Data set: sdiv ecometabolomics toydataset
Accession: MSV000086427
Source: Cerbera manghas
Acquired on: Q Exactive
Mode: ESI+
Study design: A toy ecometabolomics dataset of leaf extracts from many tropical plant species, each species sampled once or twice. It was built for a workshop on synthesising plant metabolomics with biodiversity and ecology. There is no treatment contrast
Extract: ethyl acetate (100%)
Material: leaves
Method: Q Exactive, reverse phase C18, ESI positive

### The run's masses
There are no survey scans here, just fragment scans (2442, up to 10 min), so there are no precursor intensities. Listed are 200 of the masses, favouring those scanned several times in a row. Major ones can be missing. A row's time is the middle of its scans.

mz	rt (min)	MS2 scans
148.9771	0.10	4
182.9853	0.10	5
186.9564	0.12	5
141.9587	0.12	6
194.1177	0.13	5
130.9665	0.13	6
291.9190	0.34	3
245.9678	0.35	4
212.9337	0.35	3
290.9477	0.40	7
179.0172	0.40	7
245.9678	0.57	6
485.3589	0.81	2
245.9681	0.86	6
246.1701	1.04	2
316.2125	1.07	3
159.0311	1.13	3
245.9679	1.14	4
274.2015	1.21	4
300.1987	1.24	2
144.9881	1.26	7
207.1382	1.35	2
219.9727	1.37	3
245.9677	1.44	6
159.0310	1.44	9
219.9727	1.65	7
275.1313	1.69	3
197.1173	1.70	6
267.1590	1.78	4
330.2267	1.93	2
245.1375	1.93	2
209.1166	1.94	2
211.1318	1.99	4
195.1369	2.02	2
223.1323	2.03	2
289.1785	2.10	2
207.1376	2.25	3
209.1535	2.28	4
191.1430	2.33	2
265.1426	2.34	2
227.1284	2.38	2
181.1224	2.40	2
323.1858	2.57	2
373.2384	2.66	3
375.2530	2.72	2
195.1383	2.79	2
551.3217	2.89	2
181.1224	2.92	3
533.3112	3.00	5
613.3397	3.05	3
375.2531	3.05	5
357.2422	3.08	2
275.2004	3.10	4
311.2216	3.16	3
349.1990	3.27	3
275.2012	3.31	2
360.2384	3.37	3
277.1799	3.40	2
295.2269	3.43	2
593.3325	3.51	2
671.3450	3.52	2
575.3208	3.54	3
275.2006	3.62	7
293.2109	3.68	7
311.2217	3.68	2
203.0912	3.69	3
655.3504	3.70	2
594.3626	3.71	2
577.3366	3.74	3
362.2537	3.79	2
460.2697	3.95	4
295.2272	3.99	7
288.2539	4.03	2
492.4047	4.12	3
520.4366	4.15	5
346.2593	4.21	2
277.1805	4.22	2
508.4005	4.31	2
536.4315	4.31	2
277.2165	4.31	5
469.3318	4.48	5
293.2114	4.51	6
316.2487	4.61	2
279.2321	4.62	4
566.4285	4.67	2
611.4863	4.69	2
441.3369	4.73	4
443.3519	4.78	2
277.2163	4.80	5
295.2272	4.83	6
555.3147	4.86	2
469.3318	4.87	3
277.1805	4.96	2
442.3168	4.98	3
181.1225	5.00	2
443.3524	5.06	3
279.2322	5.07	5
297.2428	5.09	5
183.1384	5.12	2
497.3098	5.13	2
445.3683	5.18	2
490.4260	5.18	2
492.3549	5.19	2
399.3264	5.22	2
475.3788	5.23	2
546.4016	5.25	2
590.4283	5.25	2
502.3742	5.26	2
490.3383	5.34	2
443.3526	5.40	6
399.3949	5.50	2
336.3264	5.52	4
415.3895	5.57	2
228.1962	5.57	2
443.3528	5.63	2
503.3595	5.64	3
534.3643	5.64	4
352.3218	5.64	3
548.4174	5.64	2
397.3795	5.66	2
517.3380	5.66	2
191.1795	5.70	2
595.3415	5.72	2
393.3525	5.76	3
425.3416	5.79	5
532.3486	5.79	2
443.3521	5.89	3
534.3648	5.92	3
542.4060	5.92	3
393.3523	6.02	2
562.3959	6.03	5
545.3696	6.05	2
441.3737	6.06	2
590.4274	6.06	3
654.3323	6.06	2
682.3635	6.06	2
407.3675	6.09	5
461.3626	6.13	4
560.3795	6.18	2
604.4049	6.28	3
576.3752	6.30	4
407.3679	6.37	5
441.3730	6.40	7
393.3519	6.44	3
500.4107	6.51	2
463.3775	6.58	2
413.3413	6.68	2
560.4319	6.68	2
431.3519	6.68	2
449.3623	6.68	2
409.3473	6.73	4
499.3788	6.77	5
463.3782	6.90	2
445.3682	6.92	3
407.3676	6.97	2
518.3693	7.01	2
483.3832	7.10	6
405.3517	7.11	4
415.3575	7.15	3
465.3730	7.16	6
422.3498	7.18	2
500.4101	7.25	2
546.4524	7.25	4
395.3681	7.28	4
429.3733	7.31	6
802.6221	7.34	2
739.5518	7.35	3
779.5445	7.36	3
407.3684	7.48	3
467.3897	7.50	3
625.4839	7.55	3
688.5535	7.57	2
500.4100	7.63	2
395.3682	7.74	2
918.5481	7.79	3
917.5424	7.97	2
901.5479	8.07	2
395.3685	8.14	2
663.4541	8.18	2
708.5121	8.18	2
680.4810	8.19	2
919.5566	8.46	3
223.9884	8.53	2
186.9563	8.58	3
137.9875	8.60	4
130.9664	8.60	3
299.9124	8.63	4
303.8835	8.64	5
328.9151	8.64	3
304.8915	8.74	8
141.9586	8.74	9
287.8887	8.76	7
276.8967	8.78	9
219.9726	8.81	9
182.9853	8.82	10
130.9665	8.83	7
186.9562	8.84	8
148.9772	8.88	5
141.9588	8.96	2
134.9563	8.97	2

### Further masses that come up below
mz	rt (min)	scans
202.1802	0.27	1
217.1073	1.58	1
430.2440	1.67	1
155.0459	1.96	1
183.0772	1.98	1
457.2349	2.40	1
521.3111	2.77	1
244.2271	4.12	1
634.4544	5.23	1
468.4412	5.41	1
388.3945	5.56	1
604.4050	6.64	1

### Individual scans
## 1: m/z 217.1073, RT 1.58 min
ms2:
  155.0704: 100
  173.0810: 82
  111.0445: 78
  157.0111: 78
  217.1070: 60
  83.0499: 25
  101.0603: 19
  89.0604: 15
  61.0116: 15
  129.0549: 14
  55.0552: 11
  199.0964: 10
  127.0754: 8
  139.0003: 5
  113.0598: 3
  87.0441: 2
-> Tentatively Lactone G (AA-DEG), O=C1CCCCC(=O)OCCOCCO1 (C10H16O5, [M+H]+). Estimated probability 0.61.
Ranked candidates for C10H16O5 [M+H]+:
- Lactone G (AA-DEG), O=C1CCCCC(=O)OCCOCCO1, p=61%
- 9,10-dimethyl-1,4,7-trioxacycloundecane-8,11-dione, CC1C(=O)OCCOCCOC(=O)C1C, p=3%
- not listed, p=36%
Peak formulas, by exact mass:
- 55.0552 C4H7+
- 83.0499 C5H7O+
- 89.0604 C4H9O2+
- 101.0603 C5H9O2+
- 111.0445 C6H7O2+
- 127.0754 C7H11O2+
- 129.0549 C6H9O3+
- 155.0704 C8H11O3+
- 173.0810 C8H13O4+
- 199.0964 C10H15O4+
- 217.1070 precursor

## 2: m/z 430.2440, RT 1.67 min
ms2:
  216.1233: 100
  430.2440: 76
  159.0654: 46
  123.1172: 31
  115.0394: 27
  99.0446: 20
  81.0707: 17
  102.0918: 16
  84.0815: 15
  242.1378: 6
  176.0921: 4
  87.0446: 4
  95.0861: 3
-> [M+H]+ of C21H35NO8, probably COC(=O)CCC(=O)OCCN1C(C)(C)CC(OC(=O)CCC(=O)OC)CC1(C)C. Estimated probability 0.77. Class: Carboxylic acids and derivatives.
Ranked candidates for C21H35NO8 [M+H]+:
- COC(=O)CCC(=O)OCCN1C(C)(C)CC(OC(=O)CCC(=O)OC)CC1(C)C, p=77%
- not listed, p=23%
Peak formulas, by exact mass:
- 81.0707 C6H9+
- 84.0815 C5H10N+ tetrahydropyridinium (piperidine type)
- 99.0446 C5H7O2+
- 102.0918 C5H12NO+
- 115.0394 C5H7O3+ from *C(=O)CCC(=O)OC
- 123.1172 C9H15+
- 159.0654 C7H11O4+ from *CCOC(=O)CCC(=O)OC
- 176.0921 C7H14NO4+
- 216.1233 C10H18NO4+
- 430.2440 precursor

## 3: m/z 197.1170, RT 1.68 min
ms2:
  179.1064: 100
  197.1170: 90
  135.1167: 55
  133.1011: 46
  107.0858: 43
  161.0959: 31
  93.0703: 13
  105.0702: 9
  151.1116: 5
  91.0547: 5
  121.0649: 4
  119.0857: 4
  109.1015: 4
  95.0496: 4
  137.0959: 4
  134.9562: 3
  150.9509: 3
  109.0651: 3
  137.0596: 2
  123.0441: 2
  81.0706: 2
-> Putatively Loliolide (C11H16O3, [M+H]+): CC1(C)CC(O)CC2(C)OC(=O)C=C12. Belongs to Benzofurans.
Peak formulas, by exact mass:
- 81.0706 C6H9+
- 91.0547 C7H7+
- 93.0703 C7H9+
- 95.0496 C6H7O+
- 105.0702 C8H9+
- 107.0858 C8H11+
- 109.0651 C7H9O+
- 109.1015 C8H13+
- 119.0857 C9H11+
- 121.0649 C8H9O+
- 123.0441 C7H7O2+
- 137.0596 C8H9O2+
- 137.0959 C9H13O+
- 151.1116 C10H15O+
- 161.0959 C11H13O+
- 179.1064 C11H15O2+
- 197.1170 precursor

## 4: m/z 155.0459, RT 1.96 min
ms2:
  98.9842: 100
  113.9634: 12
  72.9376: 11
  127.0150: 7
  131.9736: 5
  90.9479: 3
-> Best structure, with high confidence: Diethyl hydrogen phosphate, CCOP(=O)(O)OCC (C4H11O4P, [M+H]+). Estimated probability 0.90. Class: Organic phosphoric acids and derivatives.
Ranked candidates for C4H11O4P [M+H]+:
- Diethyl hydrogen phosphate, CCOP(=O)(O)OCC, p=90%
- not listed, p=10%
Peak formulas, by exact mass:
- 98.9842 H4O4P+
- 127.0150 C2H8O4P+

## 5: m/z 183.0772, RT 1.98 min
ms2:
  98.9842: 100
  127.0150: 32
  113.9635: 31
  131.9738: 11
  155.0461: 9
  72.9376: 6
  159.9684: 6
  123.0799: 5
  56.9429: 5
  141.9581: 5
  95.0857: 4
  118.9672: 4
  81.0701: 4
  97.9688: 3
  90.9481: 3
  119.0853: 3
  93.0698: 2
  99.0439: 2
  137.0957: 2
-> Tentatively Triethyl phosphate, CCOP(=O)(OCC)OCC or a related isomer (C6H15O4P, [M+H]+). A better scan would help confirm this. Estimated probability 0.64.
Ranked candidates for C6H15O4P [M+H]+:
- Triethyl phosphate, CCOP(=O)(OCC)OCC, p=30%
- not listed, p=70%
Peak formulas, by exact mass:
- 98.9842 H4O4P+
- 127.0150 C2H8O4P+

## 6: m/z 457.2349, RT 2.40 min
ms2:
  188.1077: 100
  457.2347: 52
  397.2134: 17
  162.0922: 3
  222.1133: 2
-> [M+H]+ of C25H32N2O6, probably Vindoline, CCC12C=CCN3CCC4(c5ccc(OC)cc5N(C)C4C(O)(C(=O)OC)C1OC(C)=O)C32. Estimated probability 0.80. Class: Plumeran-type alkaloids.
Ranked candidates for C25H32N2O6 [M+H]+:
- Vindoline, CCC12C=CCN3CCC4(c5ccc(OC)cc5N(C)C4C(O)(C(=O)OC)C1OC(C)=O)C32, p=80%
- CCC12C=CCN3CCC4(c5cc(C)c(OC)cc5NC4C(O)(C(=O)OC)C1OC(C)=O)C32, p=7%
- not listed, p=13%
Peak formulas, by exact mass:
- 188.1077 C12H14NO+
- 397.2134 C23H29N2O4+
- 457.2347 precursor

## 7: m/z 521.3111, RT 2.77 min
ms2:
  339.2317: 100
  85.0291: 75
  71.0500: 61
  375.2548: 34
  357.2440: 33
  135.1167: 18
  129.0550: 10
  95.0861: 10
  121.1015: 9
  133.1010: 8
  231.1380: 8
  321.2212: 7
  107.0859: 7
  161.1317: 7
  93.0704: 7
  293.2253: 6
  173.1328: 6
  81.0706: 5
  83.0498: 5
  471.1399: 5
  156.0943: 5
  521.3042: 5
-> [M+H]+ of C29H44O8; probably CC1OC(OC2CCC3(C)C(CCC4C3CCC3(C)C(C5=CC(=O)OC5)CCC43O)C2)C(O)C(O)C1O or a near isomer. Estimated probability 0.82. Class: Steroids and steroid derivatives.
Ranked candidates for C29H44O8 [M+H]+:
- CC1OC(OC2CCC3(C)C(CCC4C3CCC3(C)C(C5=CC(=O)OC5)CCC43O)C2)C(O)C(O)C1O, p=34%
- CC1OC(OC2CCC3(C)C(CCC4C5CCC(C6=CC(=O)OC6)C5(C)CC(O)C43)C2)C(O)C(O)C1O, p=4%
- CC1OC(OC2CCC3(C)C(CCC4C3CCC3(C)C5(C=CC(=O)OC5)CCC43O)C2)C(O)C(O)C1O, p=3%
- not listed, p=59%
Peak formulas, by exact mass:
- 71.0500 C4H7O+
- 81.0706 C6H9+
- 83.0498 C5H7O+
- 85.0291 C4H5O2+
- 93.0704 C7H9+
- 95.0861 C7H11+
- 107.0859 C8H11+
- 129.0550 C6H9O3+
- 173.1328 C13H17+
- 231.1380 C15H19O2+
- 339.2317 C23H31O2+
- 357.2440 C23H33O3+
- 375.2548 C23H35O4+

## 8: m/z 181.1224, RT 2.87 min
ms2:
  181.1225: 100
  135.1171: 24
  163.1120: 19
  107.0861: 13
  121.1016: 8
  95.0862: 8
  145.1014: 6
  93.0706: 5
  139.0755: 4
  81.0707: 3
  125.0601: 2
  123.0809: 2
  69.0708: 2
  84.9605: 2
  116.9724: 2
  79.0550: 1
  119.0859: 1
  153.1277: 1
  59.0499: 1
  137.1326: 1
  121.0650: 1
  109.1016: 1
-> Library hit: Dihydroactinidiolide; C11H16O2; [M+H]+; CC1(C)CCCC2(C)OC(=O)C=C12. Class: Benzofurans.
Peak formulas, by exact mass:
- 59.0499 C3H7O+
- 69.0708 C5H9+
- 79.0550 C6H7+
- 81.0707 C6H9+
- 93.0706 C7H9+
- 95.0862 C7H11+
- 107.0861 C8H11+
- 109.1016 C8H13+
- 119.0859 C9H11+
- 121.0650 C8H9O+
- 123.0809 C8H11O+
- 125.0601 C7H9O2+
- 137.1326 C10H17+
- 139.0755 C8H11O2+
- 145.1014 C11H13+
- 153.1277 C10H17O+
- 163.1120 C11H15O+
- 181.1225 precursor

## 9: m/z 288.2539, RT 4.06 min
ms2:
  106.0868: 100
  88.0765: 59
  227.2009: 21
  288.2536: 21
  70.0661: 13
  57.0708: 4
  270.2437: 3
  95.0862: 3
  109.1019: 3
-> [M+H]+, C16H33NO3, CCCCCCCCCCCC(=O)N(CCO)CCO, Lauryl diethanolamide [level 2] The spectrum does not place double bonds or branches. Compound class: Lipids and lipid-like molecules > Fatty Acyls.
Peak formulas, by exact mass:
- 57.0708 C4H9+
- 70.0661 C4H8N+
- 88.0765 C4H10NO+
- 95.0862 C7H11+
- 106.0868 C4H12NO2+
- 109.1019 C8H13+
- 227.2009 C14H27O2+
- 270.2437 C16H32NO2+
- 288.2536 precursor

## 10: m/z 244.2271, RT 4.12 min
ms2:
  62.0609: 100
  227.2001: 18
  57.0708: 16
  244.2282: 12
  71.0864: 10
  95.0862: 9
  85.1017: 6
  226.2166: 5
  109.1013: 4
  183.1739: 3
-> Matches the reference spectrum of N-lauroylethanolamine. Formula C14H29NO2, ion [M+H]+, structure N(CCO)C(=O)CCCCCCCCCCC. The spectrum does not place double bonds or branches. Class: Organic nitrogen compounds > Organonitrogen compounds.
Peak formulas, by exact mass:
- 57.0708 C4H9+
- 62.0609 C2H8NO+
- 71.0864 C5H11+
- 95.0862 C7H11+
- 109.1013 C8H13+
- 183.1739 C12H23O+
- 226.2166 C14H28NO+
- 227.2001 C14H27O2+
- 244.2282 precursor

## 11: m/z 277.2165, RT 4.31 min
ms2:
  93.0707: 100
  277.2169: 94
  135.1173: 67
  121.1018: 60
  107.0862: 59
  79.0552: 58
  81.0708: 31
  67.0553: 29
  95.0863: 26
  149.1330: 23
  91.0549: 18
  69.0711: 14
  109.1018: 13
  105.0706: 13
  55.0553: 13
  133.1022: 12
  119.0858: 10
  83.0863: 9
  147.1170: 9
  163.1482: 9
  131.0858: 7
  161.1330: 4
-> FA 18:3;O, C18H30O3, [M+H-H2O]+ (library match). (fatty acid).
Peak formulas, by exact mass:
- 55.0553 C4H7+
- 67.0553 C5H7+
- 69.0711 C5H9+
- 79.0552 C6H7+
- 81.0708 C6H9+
- 83.0863 C6H11+
- 91.0549 C7H7+
- 93.0707 C7H9+
- 95.0863 C7H11+
- 105.0706 C8H9+
- 107.0862 C8H11+
- 109.1018 C8H13+
- 119.0858 C9H11+
- 131.0858 C10H11+
- 149.1330 C11H17+
- 161.1330 C12H17+
- 163.1482 C12H19+
- 277.2169 precursor

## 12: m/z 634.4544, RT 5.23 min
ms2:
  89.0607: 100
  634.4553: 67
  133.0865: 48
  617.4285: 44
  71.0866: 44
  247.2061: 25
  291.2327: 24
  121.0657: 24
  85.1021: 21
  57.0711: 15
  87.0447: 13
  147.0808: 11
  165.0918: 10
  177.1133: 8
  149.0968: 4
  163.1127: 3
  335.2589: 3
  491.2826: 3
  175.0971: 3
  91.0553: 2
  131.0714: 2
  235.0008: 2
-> C33H60O10, seen as [M+NH4]+. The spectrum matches Nonoxynol-9, CCCCCCCCCc1ccc(OCCOCCOCCOCCOCCOCCOCCOCCOCCO)cc1 (MSI level 2). Class: Benzenoids / Phenol ethers.
Peak formulas, by exact mass:
- 71.0866 C5H11+ from *CCCCC
- 85.1021 C6H13+ from *CCCCCC
- 87.0447 C4H7O2+
- 89.0607 C4H9O2+ from *CCOCCO
- 91.0553 C7H7+ benzyl/tropylium
- 121.0657 C8H9O+
- 131.0714 C6H11O3+
- 147.0808 C10H11O+
- 149.0968 C10H13O+
- 163.1127 C11H15O+
- 165.0918 C10H13O2+
- 175.0971 C8H15O4+
- 177.1133 C8H17O4+ from *CCOCCOCCOCCO
- 247.2061 C17H27O+ from *CCOc1ccc(CCCCCCCCC)cc1
- 291.2327 C19H31O2+ from *CCOCCOc1ccc(CCCCCCCCC)cc1
- 335.2589 C21H35O3+ from *CCOCCOCCOc1ccc(CCCCCCCCC)cc1
- 617.4285 C33H61O10+
- 634.4553 precursor

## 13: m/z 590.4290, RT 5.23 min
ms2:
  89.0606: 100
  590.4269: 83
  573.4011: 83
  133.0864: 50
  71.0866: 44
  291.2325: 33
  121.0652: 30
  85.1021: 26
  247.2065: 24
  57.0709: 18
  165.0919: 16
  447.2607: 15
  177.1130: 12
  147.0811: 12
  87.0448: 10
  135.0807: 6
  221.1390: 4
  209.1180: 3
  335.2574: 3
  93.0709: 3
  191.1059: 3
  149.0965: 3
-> Tentatively CCCCCCCCCc1ccc(OCCOCCOCCOCCOCCOCCOCCOCCO)cc1 or a related isomer (C31H56O9, [M+NH4]+). Estimated probability 0.53. Class: Phenol ethers.
Ranked candidates for C31H56O9 [M+NH4]+:
- CCCCCCCCCc1ccc(OCCOCCOCCOCCOCCOCCOCCOCCO)cc1, p=42%
- CCCCCCC(C)(C)c1ccc(OCCOCCOCCOCCOCCOCCOCCOCCO)cc1, p=7%
- CCC(C)CCC(CC)c1ccc(OCCOCCOCCOCCOCCOCCOCCOCCO)cc1, p=3%
- not listed, p=48%
Peak formulas, by exact mass:
- 57.0709 C4H9+
- 71.0866 C5H11+
- 85.1021 C6H13+
- 87.0448 C4H7O2+
- 121.0652 C8H9O+
- 135.0807 C9H11O+
- 147.0811 C10H11O+
- 165.0919 C10H13O2+
- 247.2065 C17H27O+
- 291.2325 C19H31O2+
- 447.2607 C22H39O9+
- 573.4011 C31H57O9+
- 590.4269 precursor

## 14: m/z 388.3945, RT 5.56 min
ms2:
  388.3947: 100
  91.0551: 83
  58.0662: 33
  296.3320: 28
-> [M]+ of C27H50N: N-Benzyldimethylstearyl ammonium, CCCCCCCCCCCCCCCCCC[N+](C)(C)Cc1ccccc1, or an isomer much like it. Estimated probability 0.97. Class: Benzene and substituted derivatives.
Peak formulas, by exact mass:
- 58.0662 C3H8N+
- 91.0551 C7H7+
- 296.3320 C20H42N+
- 388.3947 precursor

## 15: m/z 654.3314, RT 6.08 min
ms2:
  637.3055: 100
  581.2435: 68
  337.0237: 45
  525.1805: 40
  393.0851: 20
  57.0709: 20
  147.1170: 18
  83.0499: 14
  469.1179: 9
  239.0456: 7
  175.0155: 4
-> Tentatively CC(C)(C)c1ccc(OP2(=O)OCC3(CO2)COP(=O)(Oc2ccc(C(C)(C)C)cc2C(C)(C)C)OC3)c(C(C)(C)C)c1 (C33H50O8P2, [M+NH4]+). Estimated probability 0.66. Class: Organic phosphoric acids and derivatives.
Ranked candidates for C33H50O8P2 [M+NH4]+:
- CC(C)(C)c1ccc(OP2(=O)OCC3(CO2)COP(=O)(Oc2ccc(C(C)(C)C)cc2C(C)(C)C)OC3)c(C(C)(C)C)c1, p=66%
- not listed, p=34%
Peak formulas, by exact mass:
- 57.0709 C4H9+
- 83.0499 C5H7O+
- 175.0155 C6H8O4P+
- 239.0456 C4H17O7P2+
- 337.0237 C11H15O8P2+
- 393.0851 C15H23O8P2+
- 469.1179 C21H27O8P2+
- 525.1805 C25H35O8P2+
- 581.2435 C29H43O8P2+
- 637.3055 C33H51O8P2+

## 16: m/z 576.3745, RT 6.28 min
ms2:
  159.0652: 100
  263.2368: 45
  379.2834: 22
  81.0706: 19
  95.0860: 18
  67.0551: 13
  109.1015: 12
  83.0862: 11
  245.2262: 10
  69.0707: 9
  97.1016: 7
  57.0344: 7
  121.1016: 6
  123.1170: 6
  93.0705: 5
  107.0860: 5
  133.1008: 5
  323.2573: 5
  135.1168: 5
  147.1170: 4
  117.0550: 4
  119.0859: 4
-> Tentatively 2,3-diacetyloxypropyl 9,10-diacetyloxyoctadecanoate, CCCCCCCCC(OC(C)=O)C(CCCCCCCC(=O)OCC(COC(C)=O)OC(C)=O)OC(C)=O or a related isomer (C29H50O10, [M+NH4]+). Estimated probability 0.51.
Ranked candidates for C29H50O10 [M+NH4]+:
- 2,3-diacetyloxypropyl 9,10-diacetyloxyoctadecanoate, CCCCCCCCC(OC(C)=O)C(CCCCCCCC(=O)OCC(COC(C)=O)OC(C)=O)OC(C)=O, p=11%
- 1,3-diacetyloxypropan-2-yl 9,10-diacetyloxyoctadecanoate, CCCCCCCCC(OC(C)=O)C(CCCCCCCC(=O)OC(COC(C)=O)COC(C)=O)OC(C)=O, p=3%
- not listed, p=86%
Peak formulas, by exact mass:
- 57.0344 C3H5O+
- 67.0551 C5H7+
- 69.0707 C5H9+
- 81.0706 C6H9+
- 83.0862 C6H11+
- 93.0705 C7H9+
- 95.0860 C7H11+
- 97.1016 C7H13+
- 107.0860 C8H11+
- 109.1015 C8H13+
- 117.0550 C5H9O3+
- 119.0859 C9H11+
- 123.1170 C9H15+
- 159.0652 C7H11O4+
- 245.2262 C18H29+
- 263.2368 C18H31O+
- 323.2573 C20H35O3+
- 379.2834 C23H39O4+

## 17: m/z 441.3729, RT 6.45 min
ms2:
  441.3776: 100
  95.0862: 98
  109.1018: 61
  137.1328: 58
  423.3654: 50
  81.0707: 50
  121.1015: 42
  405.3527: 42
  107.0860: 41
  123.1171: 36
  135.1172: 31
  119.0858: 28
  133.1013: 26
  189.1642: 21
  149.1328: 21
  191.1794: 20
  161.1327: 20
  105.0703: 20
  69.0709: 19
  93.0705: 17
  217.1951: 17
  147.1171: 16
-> Protopanaxatriol, C30H52O4, [M+H-2H2O]+, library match (level 2). SMILES CC(C)=CCCC(C)(O)C1CCC2(C)C1C(O)CC1C3(C)CCC(O)C(C)(C)C3C(O)CC12C. Class: Prenol lipids.
Peak formulas, by exact mass:
- 69.0709 C5H9+
- 81.0707 C6H9+
- 93.0705 C7H9+
- 95.0862 C7H11+
- 105.0703 C8H9+
- 107.0860 C8H11+
- 109.1018 C8H13+
- 119.0858 C9H11+
- 123.1171 C9H15+
- 137.1328 C10H17+
- 149.1328 C11H17+
- 161.1327 C12H17+
- 189.1642 C14H21+
- 217.1951 C16H25+
- 405.3527 C30H45+
- 423.3654 C30H47O+
- 441.3776 precursor

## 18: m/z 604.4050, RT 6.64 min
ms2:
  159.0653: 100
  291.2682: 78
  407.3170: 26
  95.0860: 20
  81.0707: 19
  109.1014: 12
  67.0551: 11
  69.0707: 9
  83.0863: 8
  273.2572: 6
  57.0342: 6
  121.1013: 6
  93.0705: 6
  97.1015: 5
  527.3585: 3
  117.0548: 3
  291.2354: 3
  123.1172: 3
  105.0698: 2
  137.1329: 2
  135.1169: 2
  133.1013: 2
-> Tentatively 2,3-diacetyloxypropyl 3,8-diacetyloxyicosanoate, CCCCCCCCCCCCC(CCCCC(CC(=O)OCC(COC(C)=O)OC(C)=O)OC(C)=O)OC(C)=O or a related isomer (C31H54O10, [M+NH4]+). Estimated probability 0.50.
Ranked candidates for C31H54O10 [M+NH4]+:
- 2,3-diacetyloxypropyl 3,8-diacetyloxyicosanoate, CCCCCCCCCCCCC(CCCCC(CC(=O)OCC(COC(C)=O)OC(C)=O)OC(C)=O)OC(C)=O, p=10%
- CCCCCCCCCCCCC(CCCCC(CC(=O)OC(COC(C)=O)COC(C)=O)OC(C)=O)OC(C)=O (in silico), p=3%
- not listed, p=87%
Peak formulas, by exact mass:
- 57.0342 C3H5O+
- 67.0551 C5H7+
- 69.0707 C5H9+
- 81.0707 C6H9+
- 83.0863 C6H11+
- 93.0705 C7H9+
- 95.0860 C7H11+
- 97.1015 C7H13+
- 109.1014 C8H13+
- 159.0653 C7H11O4+
- 273.2572 C20H33+
- 291.2682 C20H35O+
- 407.3170 C25H43O4+

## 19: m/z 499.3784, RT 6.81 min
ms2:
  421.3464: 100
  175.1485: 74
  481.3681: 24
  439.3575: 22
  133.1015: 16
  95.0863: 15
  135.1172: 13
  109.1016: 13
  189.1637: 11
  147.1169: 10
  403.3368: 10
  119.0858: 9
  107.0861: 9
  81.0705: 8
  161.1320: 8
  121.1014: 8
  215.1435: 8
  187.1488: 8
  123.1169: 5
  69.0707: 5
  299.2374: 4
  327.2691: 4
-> Tentative: 2a-Acetoxy-3,22-stictandione (C32H50O4, [M+H]+), CC1(C)CCC2(C)C(CCC3(C)C2CCC2C4(C)CC(OC(C)=O)C(=O)C(C)(C)C4CCC23C)C1=O, or a close isomer.
Peak formulas, by exact mass:
- 69.0707 C5H9+
- 81.0705 C6H9+
- 95.0863 C7H11+
- 107.0861 C8H11+
- 109.1016 C8H13+
- 119.0858 C9H11+
- 123.1169 C9H15+
- 161.1320 C12H17+
- 175.1485 C13H19+
- 187.1488 C14H19+
- 189.1637 C14H21+
- 421.3464 C30H45O+
- 439.3575 C30H47O2+

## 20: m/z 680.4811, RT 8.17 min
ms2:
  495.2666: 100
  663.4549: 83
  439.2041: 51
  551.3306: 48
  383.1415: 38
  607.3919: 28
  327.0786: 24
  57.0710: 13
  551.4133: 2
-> [M+NH4]+ of C42H63O4P, probably Tris(2,4-di-tert-butylphenyl)phosphate, CC(C)(C)c1ccc(OP(=O)(Oc2ccc(C(C)(C)C)cc2C(C)(C)C)Oc2ccc(C(C)(C)C)cc2C(C)(C)C)c(C(C)(C)C)c1. Estimated probability 0.84. Class: Organic phosphoric acids and derivatives.
Ranked candidates for C42H63O4P [M+NH4]+:
- Tris(2,4-di-tert-butylphenyl)phosphate, CC(C)(C)c1ccc(OP(=O)(Oc2ccc(C(C)(C)C)cc2C(C)(C)C)Oc2ccc(C(C)(C)C)cc2C(C)(C)C)c(C(C)(C)C)c1, p=84%
- not listed, p=16%
Peak formulas, by exact mass:
- 57.0710 C4H9+ from *C(C)(C)C
- 327.0786 C18H16O4P+
- 383.1415 C22H24O4P+
- 439.2041 C26H32O4P+
- 495.2666 C30H40O4P+
- 551.3306 C34H48O4P+
- 607.3919 C38H56O4P+
- 663.4549 C42H64O4P+

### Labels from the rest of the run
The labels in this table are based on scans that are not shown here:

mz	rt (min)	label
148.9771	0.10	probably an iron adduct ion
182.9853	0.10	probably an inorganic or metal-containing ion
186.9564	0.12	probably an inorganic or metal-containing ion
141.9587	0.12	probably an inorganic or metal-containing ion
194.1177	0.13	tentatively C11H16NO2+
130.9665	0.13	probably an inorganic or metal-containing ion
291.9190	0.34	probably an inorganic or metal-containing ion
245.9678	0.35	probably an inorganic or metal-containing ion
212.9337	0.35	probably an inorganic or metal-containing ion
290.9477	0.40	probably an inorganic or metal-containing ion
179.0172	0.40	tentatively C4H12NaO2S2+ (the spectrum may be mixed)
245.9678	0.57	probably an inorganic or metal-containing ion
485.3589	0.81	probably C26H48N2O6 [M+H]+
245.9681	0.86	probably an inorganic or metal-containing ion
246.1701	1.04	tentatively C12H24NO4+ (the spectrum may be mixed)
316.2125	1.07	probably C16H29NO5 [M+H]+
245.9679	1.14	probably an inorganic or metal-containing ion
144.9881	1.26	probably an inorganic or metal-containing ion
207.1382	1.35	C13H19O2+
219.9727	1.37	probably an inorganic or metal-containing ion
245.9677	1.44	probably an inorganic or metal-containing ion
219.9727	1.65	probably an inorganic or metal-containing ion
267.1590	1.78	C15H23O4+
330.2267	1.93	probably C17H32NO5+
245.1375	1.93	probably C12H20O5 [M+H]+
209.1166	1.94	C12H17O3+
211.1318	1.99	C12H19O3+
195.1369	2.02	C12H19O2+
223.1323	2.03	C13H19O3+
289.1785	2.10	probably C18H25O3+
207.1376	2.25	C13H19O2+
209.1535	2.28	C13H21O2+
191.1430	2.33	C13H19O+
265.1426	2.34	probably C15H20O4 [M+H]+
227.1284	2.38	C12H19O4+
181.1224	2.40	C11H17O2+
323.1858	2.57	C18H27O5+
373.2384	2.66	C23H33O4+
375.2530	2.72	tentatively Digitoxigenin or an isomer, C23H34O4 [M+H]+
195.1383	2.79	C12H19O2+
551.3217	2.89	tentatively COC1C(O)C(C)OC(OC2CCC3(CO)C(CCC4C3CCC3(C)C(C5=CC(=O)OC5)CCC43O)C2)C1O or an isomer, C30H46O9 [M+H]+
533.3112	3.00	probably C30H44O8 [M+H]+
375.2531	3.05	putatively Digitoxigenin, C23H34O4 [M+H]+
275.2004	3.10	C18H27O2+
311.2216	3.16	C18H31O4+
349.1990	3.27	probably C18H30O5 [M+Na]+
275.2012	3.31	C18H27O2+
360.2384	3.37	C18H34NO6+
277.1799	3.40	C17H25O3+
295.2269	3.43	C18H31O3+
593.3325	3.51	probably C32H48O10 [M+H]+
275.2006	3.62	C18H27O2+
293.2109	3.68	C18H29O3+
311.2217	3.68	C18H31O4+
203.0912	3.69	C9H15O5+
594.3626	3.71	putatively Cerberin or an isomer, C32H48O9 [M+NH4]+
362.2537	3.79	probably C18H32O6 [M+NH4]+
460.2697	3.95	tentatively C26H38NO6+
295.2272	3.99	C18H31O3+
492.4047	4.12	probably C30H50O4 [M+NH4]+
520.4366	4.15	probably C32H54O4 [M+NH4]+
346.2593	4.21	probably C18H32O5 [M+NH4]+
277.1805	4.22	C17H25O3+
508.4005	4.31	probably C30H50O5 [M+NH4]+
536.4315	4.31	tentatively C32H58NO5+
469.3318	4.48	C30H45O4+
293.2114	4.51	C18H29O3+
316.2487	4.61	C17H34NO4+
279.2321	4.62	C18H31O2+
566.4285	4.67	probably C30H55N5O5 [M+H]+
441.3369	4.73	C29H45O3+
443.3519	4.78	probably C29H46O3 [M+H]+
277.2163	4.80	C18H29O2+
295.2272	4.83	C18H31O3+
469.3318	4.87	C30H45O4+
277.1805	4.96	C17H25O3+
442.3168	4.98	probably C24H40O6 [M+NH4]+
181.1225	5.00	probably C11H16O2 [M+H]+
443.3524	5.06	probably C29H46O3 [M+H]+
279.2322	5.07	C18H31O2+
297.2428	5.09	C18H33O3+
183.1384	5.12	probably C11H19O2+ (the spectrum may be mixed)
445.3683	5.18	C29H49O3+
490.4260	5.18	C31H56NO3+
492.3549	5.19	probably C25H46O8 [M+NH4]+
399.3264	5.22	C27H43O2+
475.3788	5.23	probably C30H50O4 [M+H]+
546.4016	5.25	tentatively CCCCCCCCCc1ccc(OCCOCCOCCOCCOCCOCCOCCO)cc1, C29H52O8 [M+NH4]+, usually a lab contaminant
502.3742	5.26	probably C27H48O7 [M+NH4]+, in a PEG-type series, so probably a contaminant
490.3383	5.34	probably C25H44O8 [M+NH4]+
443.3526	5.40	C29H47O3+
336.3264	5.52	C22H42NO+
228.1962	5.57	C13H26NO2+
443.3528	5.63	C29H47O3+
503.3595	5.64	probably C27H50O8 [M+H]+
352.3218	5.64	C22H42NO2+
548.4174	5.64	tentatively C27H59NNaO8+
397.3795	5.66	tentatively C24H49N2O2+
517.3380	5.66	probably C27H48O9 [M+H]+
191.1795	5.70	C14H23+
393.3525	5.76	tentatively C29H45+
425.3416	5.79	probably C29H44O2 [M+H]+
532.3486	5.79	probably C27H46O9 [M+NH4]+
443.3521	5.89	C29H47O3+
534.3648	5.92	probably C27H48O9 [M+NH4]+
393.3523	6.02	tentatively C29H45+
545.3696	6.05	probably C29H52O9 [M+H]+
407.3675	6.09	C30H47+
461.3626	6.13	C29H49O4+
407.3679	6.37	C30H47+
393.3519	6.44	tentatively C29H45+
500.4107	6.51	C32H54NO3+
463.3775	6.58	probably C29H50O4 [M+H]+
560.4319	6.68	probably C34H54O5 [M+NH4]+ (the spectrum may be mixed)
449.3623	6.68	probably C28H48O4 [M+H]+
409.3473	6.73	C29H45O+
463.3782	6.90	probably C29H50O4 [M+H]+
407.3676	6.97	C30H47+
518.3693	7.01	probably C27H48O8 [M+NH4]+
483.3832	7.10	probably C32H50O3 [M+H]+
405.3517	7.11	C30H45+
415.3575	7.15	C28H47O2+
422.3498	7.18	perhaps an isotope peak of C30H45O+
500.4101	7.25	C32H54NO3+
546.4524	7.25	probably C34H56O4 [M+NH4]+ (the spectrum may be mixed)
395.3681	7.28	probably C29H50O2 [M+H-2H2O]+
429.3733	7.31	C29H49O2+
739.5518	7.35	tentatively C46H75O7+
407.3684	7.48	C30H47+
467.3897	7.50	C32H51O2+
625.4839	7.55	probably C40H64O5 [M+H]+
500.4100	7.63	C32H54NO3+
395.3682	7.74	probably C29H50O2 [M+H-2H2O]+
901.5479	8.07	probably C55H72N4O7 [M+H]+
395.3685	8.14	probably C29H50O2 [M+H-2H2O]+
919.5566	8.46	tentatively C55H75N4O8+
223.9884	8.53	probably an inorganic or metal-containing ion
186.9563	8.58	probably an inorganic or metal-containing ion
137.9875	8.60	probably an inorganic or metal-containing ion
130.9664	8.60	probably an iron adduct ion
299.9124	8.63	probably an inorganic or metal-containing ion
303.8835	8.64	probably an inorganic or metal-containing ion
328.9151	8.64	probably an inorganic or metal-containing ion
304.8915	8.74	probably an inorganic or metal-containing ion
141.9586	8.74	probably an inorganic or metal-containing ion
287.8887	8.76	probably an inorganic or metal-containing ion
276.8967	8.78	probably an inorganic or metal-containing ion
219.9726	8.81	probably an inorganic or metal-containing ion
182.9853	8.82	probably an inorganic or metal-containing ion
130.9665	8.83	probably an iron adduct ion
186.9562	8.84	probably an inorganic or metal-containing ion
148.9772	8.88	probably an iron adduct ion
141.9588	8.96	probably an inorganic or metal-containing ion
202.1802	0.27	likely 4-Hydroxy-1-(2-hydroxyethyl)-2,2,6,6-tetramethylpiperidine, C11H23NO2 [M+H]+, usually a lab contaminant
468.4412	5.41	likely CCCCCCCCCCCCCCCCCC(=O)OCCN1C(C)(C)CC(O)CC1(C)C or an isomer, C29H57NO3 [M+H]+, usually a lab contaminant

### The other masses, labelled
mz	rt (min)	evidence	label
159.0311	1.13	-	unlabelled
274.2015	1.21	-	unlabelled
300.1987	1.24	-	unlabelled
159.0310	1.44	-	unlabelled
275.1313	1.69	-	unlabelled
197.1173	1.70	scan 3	putatively Loliolide, C11H16O3 [M+H]+
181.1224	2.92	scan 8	putatively Dihydroactinidiolide, C11H16O2 [M+H]+
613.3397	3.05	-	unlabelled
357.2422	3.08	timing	probably [M+H-H2O]+ of the molecule that gives 375.2531 (putatively Digitoxigenin)
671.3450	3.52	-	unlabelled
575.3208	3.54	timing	probably [M+H-H2O]+ of the molecule that gives 593.3325 (C32H48O10)
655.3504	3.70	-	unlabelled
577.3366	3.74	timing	probably [M+H]+ of the molecule that gives 594.3626 (putatively Cerberin or an isomer)
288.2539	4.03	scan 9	putatively Lauryl diethanolamide or an isomer, C16H33NO3 [M+H]+, usually a lab contaminant
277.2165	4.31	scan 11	putatively FA 18:3;O, C18H30O3 [M+H-H2O]+
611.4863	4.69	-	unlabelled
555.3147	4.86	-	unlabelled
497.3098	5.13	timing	probably [M+Na]+ of the molecule that gives 492.3549 (C25H46O8)
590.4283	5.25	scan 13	tentatively CCCCCCCCCc1ccc(OCCOCCOCCOCCOCCOCCOCCOCCO)cc1 or an isomer, C31H56O9 [M+NH4]+, usually a lab contaminant
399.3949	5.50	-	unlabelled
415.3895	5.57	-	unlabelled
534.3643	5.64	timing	probably [M+NH4]+ of the molecule that gives 517.3380 (C27H48O9)
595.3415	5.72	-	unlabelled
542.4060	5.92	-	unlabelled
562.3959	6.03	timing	probably [M+NH4]+ of the molecule that gives 545.3696 (C29H52O9)
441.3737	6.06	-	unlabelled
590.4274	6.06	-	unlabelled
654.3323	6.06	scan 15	tentatively CC(C)(C)c1ccc(OP2(=O)OCC3(CO2)COP(=O)(Oc2ccc(C(C)(C)C)cc2C(C)(C)C)OC3)c(C(C)(C)C)c1, C33H50O8P2 [M+NH4]+, usually a lab contaminant
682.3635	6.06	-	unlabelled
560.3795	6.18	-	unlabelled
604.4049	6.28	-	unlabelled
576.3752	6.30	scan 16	tentatively 2,3-diacetyloxypropyl 9,10-diacetyloxyoctadecanoate or an isomer, C29H50O10 [M+NH4]+
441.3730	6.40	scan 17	putatively Protopanaxatriol, C30H52O4 [M+H-2H2O]+
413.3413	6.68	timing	probably [M+H-2H2O]+ of the molecule that gives 449.3623 (C28H48O4)
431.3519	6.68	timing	probably [M+H-H2O]+ of the molecule that gives 449.3623 (C28H48O4)
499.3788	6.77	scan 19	tentatively 2a-Acetoxy-3,22-stictandione or an isomer, C32H50O4 [M+H]+
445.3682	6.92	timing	probably [M+H-H2O]+ of the molecule that gives 463.3782 (C29H50O4)
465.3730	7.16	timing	probably [M+H-H2O]+ of the molecule that gives 483.3832 (C32H50O3)
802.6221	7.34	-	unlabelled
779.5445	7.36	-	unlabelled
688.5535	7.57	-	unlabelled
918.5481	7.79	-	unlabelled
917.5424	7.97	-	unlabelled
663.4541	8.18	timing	probably [M+H]+ of the molecule that gives 680.4810 (likely Tris(2,4-di-tert-butylphenyl)phosphate), usually a lab contaminant
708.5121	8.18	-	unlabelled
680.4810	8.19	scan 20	likely Tris(2,4-di-tert-butylphenyl)phosphate, C42H63O4P [M+NH4]+, usually a lab contaminant
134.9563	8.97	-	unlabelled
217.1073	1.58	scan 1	tentatively Lactone G (AA-DEG), C10H16O5 [M+H]+, usually a lab contaminant
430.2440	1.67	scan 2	likely COC(=O)CCC(=O)OCCN1C(C)(C)CC(OC(=O)CCC(=O)OC)CC1(C)C, C21H35NO8 [M+H]+, usually a lab contaminant
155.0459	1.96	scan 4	Diethyl hydrogen phosphate, C4H11O4P [M+H]+, usually a lab contaminant
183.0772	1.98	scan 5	tentatively Triethyl phosphate or an isomer, C6H15O4P [M+H]+, usually a lab contaminant
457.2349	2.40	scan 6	likely Vindoline, C25H32N2O6 [M+H]+
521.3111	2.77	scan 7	likely CC1OC(OC2CCC3(C)C(CCC4C3CCC3(C)C(C5=CC(=O)OC5)CCC43O)C2)C(O)C(O)C1O or an isomer, C29H44O8 [M+H]+
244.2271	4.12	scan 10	putatively N-lauroylethanolamine or an isomer, C14H29NO2 [M+H]+
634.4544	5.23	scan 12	putatively Nonoxynol-9, C33H60O10 [M+NH4]+, usually a lab contaminant
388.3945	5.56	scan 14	N-Benzyldimethylstearyl ammonium or an isomer, C27H50N [M]+, usually a lab contaminant
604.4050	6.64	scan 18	tentatively 2,3-diacetyloxypropyl 3,8-diacetyloxyicosanoate or an isomer, C31H54O10 [M+NH4]+

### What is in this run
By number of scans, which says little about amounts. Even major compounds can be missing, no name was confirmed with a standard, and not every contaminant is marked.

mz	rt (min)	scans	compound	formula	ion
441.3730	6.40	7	putatively Protopanaxatriol	C30H52O4	[M+H-2H2O]+
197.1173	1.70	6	putatively Loliolide	C11H16O3	[M+H]+
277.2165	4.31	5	putatively FA 18:3;O	C18H30O3	[M+H-H2O]+
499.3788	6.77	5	tentatively 2a-Acetoxy-3,22-stictandione or an isomer	C32H50O4	[M+H]+
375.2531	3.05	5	putatively Digitoxigenin	C23H34O4	[M+H]+
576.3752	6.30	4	tentatively 2,3-diacetyloxypropyl 9,10-diacetyloxyoctadecanoate or an isomer	C29H50O10	[M+NH4]+
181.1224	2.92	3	putatively Dihydroactinidiolide	C11H16O2	[M+H]+
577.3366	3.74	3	putatively Cerberin or an isomer	C32H48O9	probably [M+H]+
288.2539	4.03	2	putatively Lauryl diethanolamide or an isomer, usually a lab contaminant	C16H33NO3	[M+H]+
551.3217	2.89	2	tentatively COC1C(O)C(C)OC(OC2CCC3(CO)C(CCC4C3CCC3(C)C(C5=CC(=O)OC5)CCC43O)C2)C1O or an isomer	C30H46O9	[M+H]+
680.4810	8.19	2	likely Tris(2,4-di-tert-butylphenyl)phosphate, usually a lab contaminant	C42H63O4P	[M+NH4]+
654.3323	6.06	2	tentatively CC(C)(C)c1ccc(OP2(=O)OCC3(CO2)COP(=O)(Oc2ccc(C(C)(C)C)cc2C(C)(C)C)OC3)c(C(C)(C)C)c1, usually a lab contaminant	C33H50O8P2	[M+NH4]+
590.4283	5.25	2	tentatively CCCCCCCCCc1ccc(OCCOCCOCCOCCOCCOCCOCCOCCO)cc1 or an isomer, usually a lab contaminant	C31H56O9	[M+NH4]+
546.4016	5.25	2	tentatively CCCCCCCCCc1ccc(OCCOCCOCCOCCOCCOCCOCCO)cc1, usually a lab contaminant	C29H52O8	[M+NH4]+
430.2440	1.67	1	likely COC(=O)CCC(=O)OCCN1C(C)(C)CC(OC(=O)CCC(=O)OC)CC1(C)C, usually a lab contaminant	C21H35NO8	[M+H]+
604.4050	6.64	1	tentatively 2,3-diacetyloxypropyl 3,8-diacetyloxyicosanoate or an isomer	C31H54O10	[M+NH4]+
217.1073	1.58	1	tentatively Lactone G (AA-DEG), usually a lab contaminant	C10H16O5	[M+H]+
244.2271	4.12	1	putatively N-lauroylethanolamine or an isomer	C14H29NO2	[M+H]+
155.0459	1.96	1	Diethyl hydrogen phosphate, usually a lab contaminant	C4H11O4P	[M+H]+
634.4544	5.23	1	putatively Nonoxynol-9, usually a lab contaminant	C33H60O10	[M+NH4]+
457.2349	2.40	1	likely Vindoline	C25H32N2O6	[M+H]+
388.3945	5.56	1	N-Benzyldimethylstearyl ammonium or an isomer, usually a lab contaminant	C27H50N	[M]+
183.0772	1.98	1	tentatively Triethyl phosphate or an isomer, usually a lab contaminant	C6H15O4P	[M+H]+
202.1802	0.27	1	likely 4-Hydroxy-1-(2-hydroxyethyl)-2,2,6,6-tetramethylpiperidine, usually a lab contaminant	C11H23NO2	[M+H]+
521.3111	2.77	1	likely CC1OC(OC2CCC3(C)C(CCC4C3CCC3(C)C(C5=CC(=O)OC5)CCC43O)C2)C(O)C(O)C1O or an isomer	C29H44O8	[M+H]+
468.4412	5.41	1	likely CCCCCCCCCCCCCCCCCC(=O)OCCN1C(C)(C)CC(O)CC1(C)C or an isomer, usually a lab contaminant	C29H57NO3	[M+H]+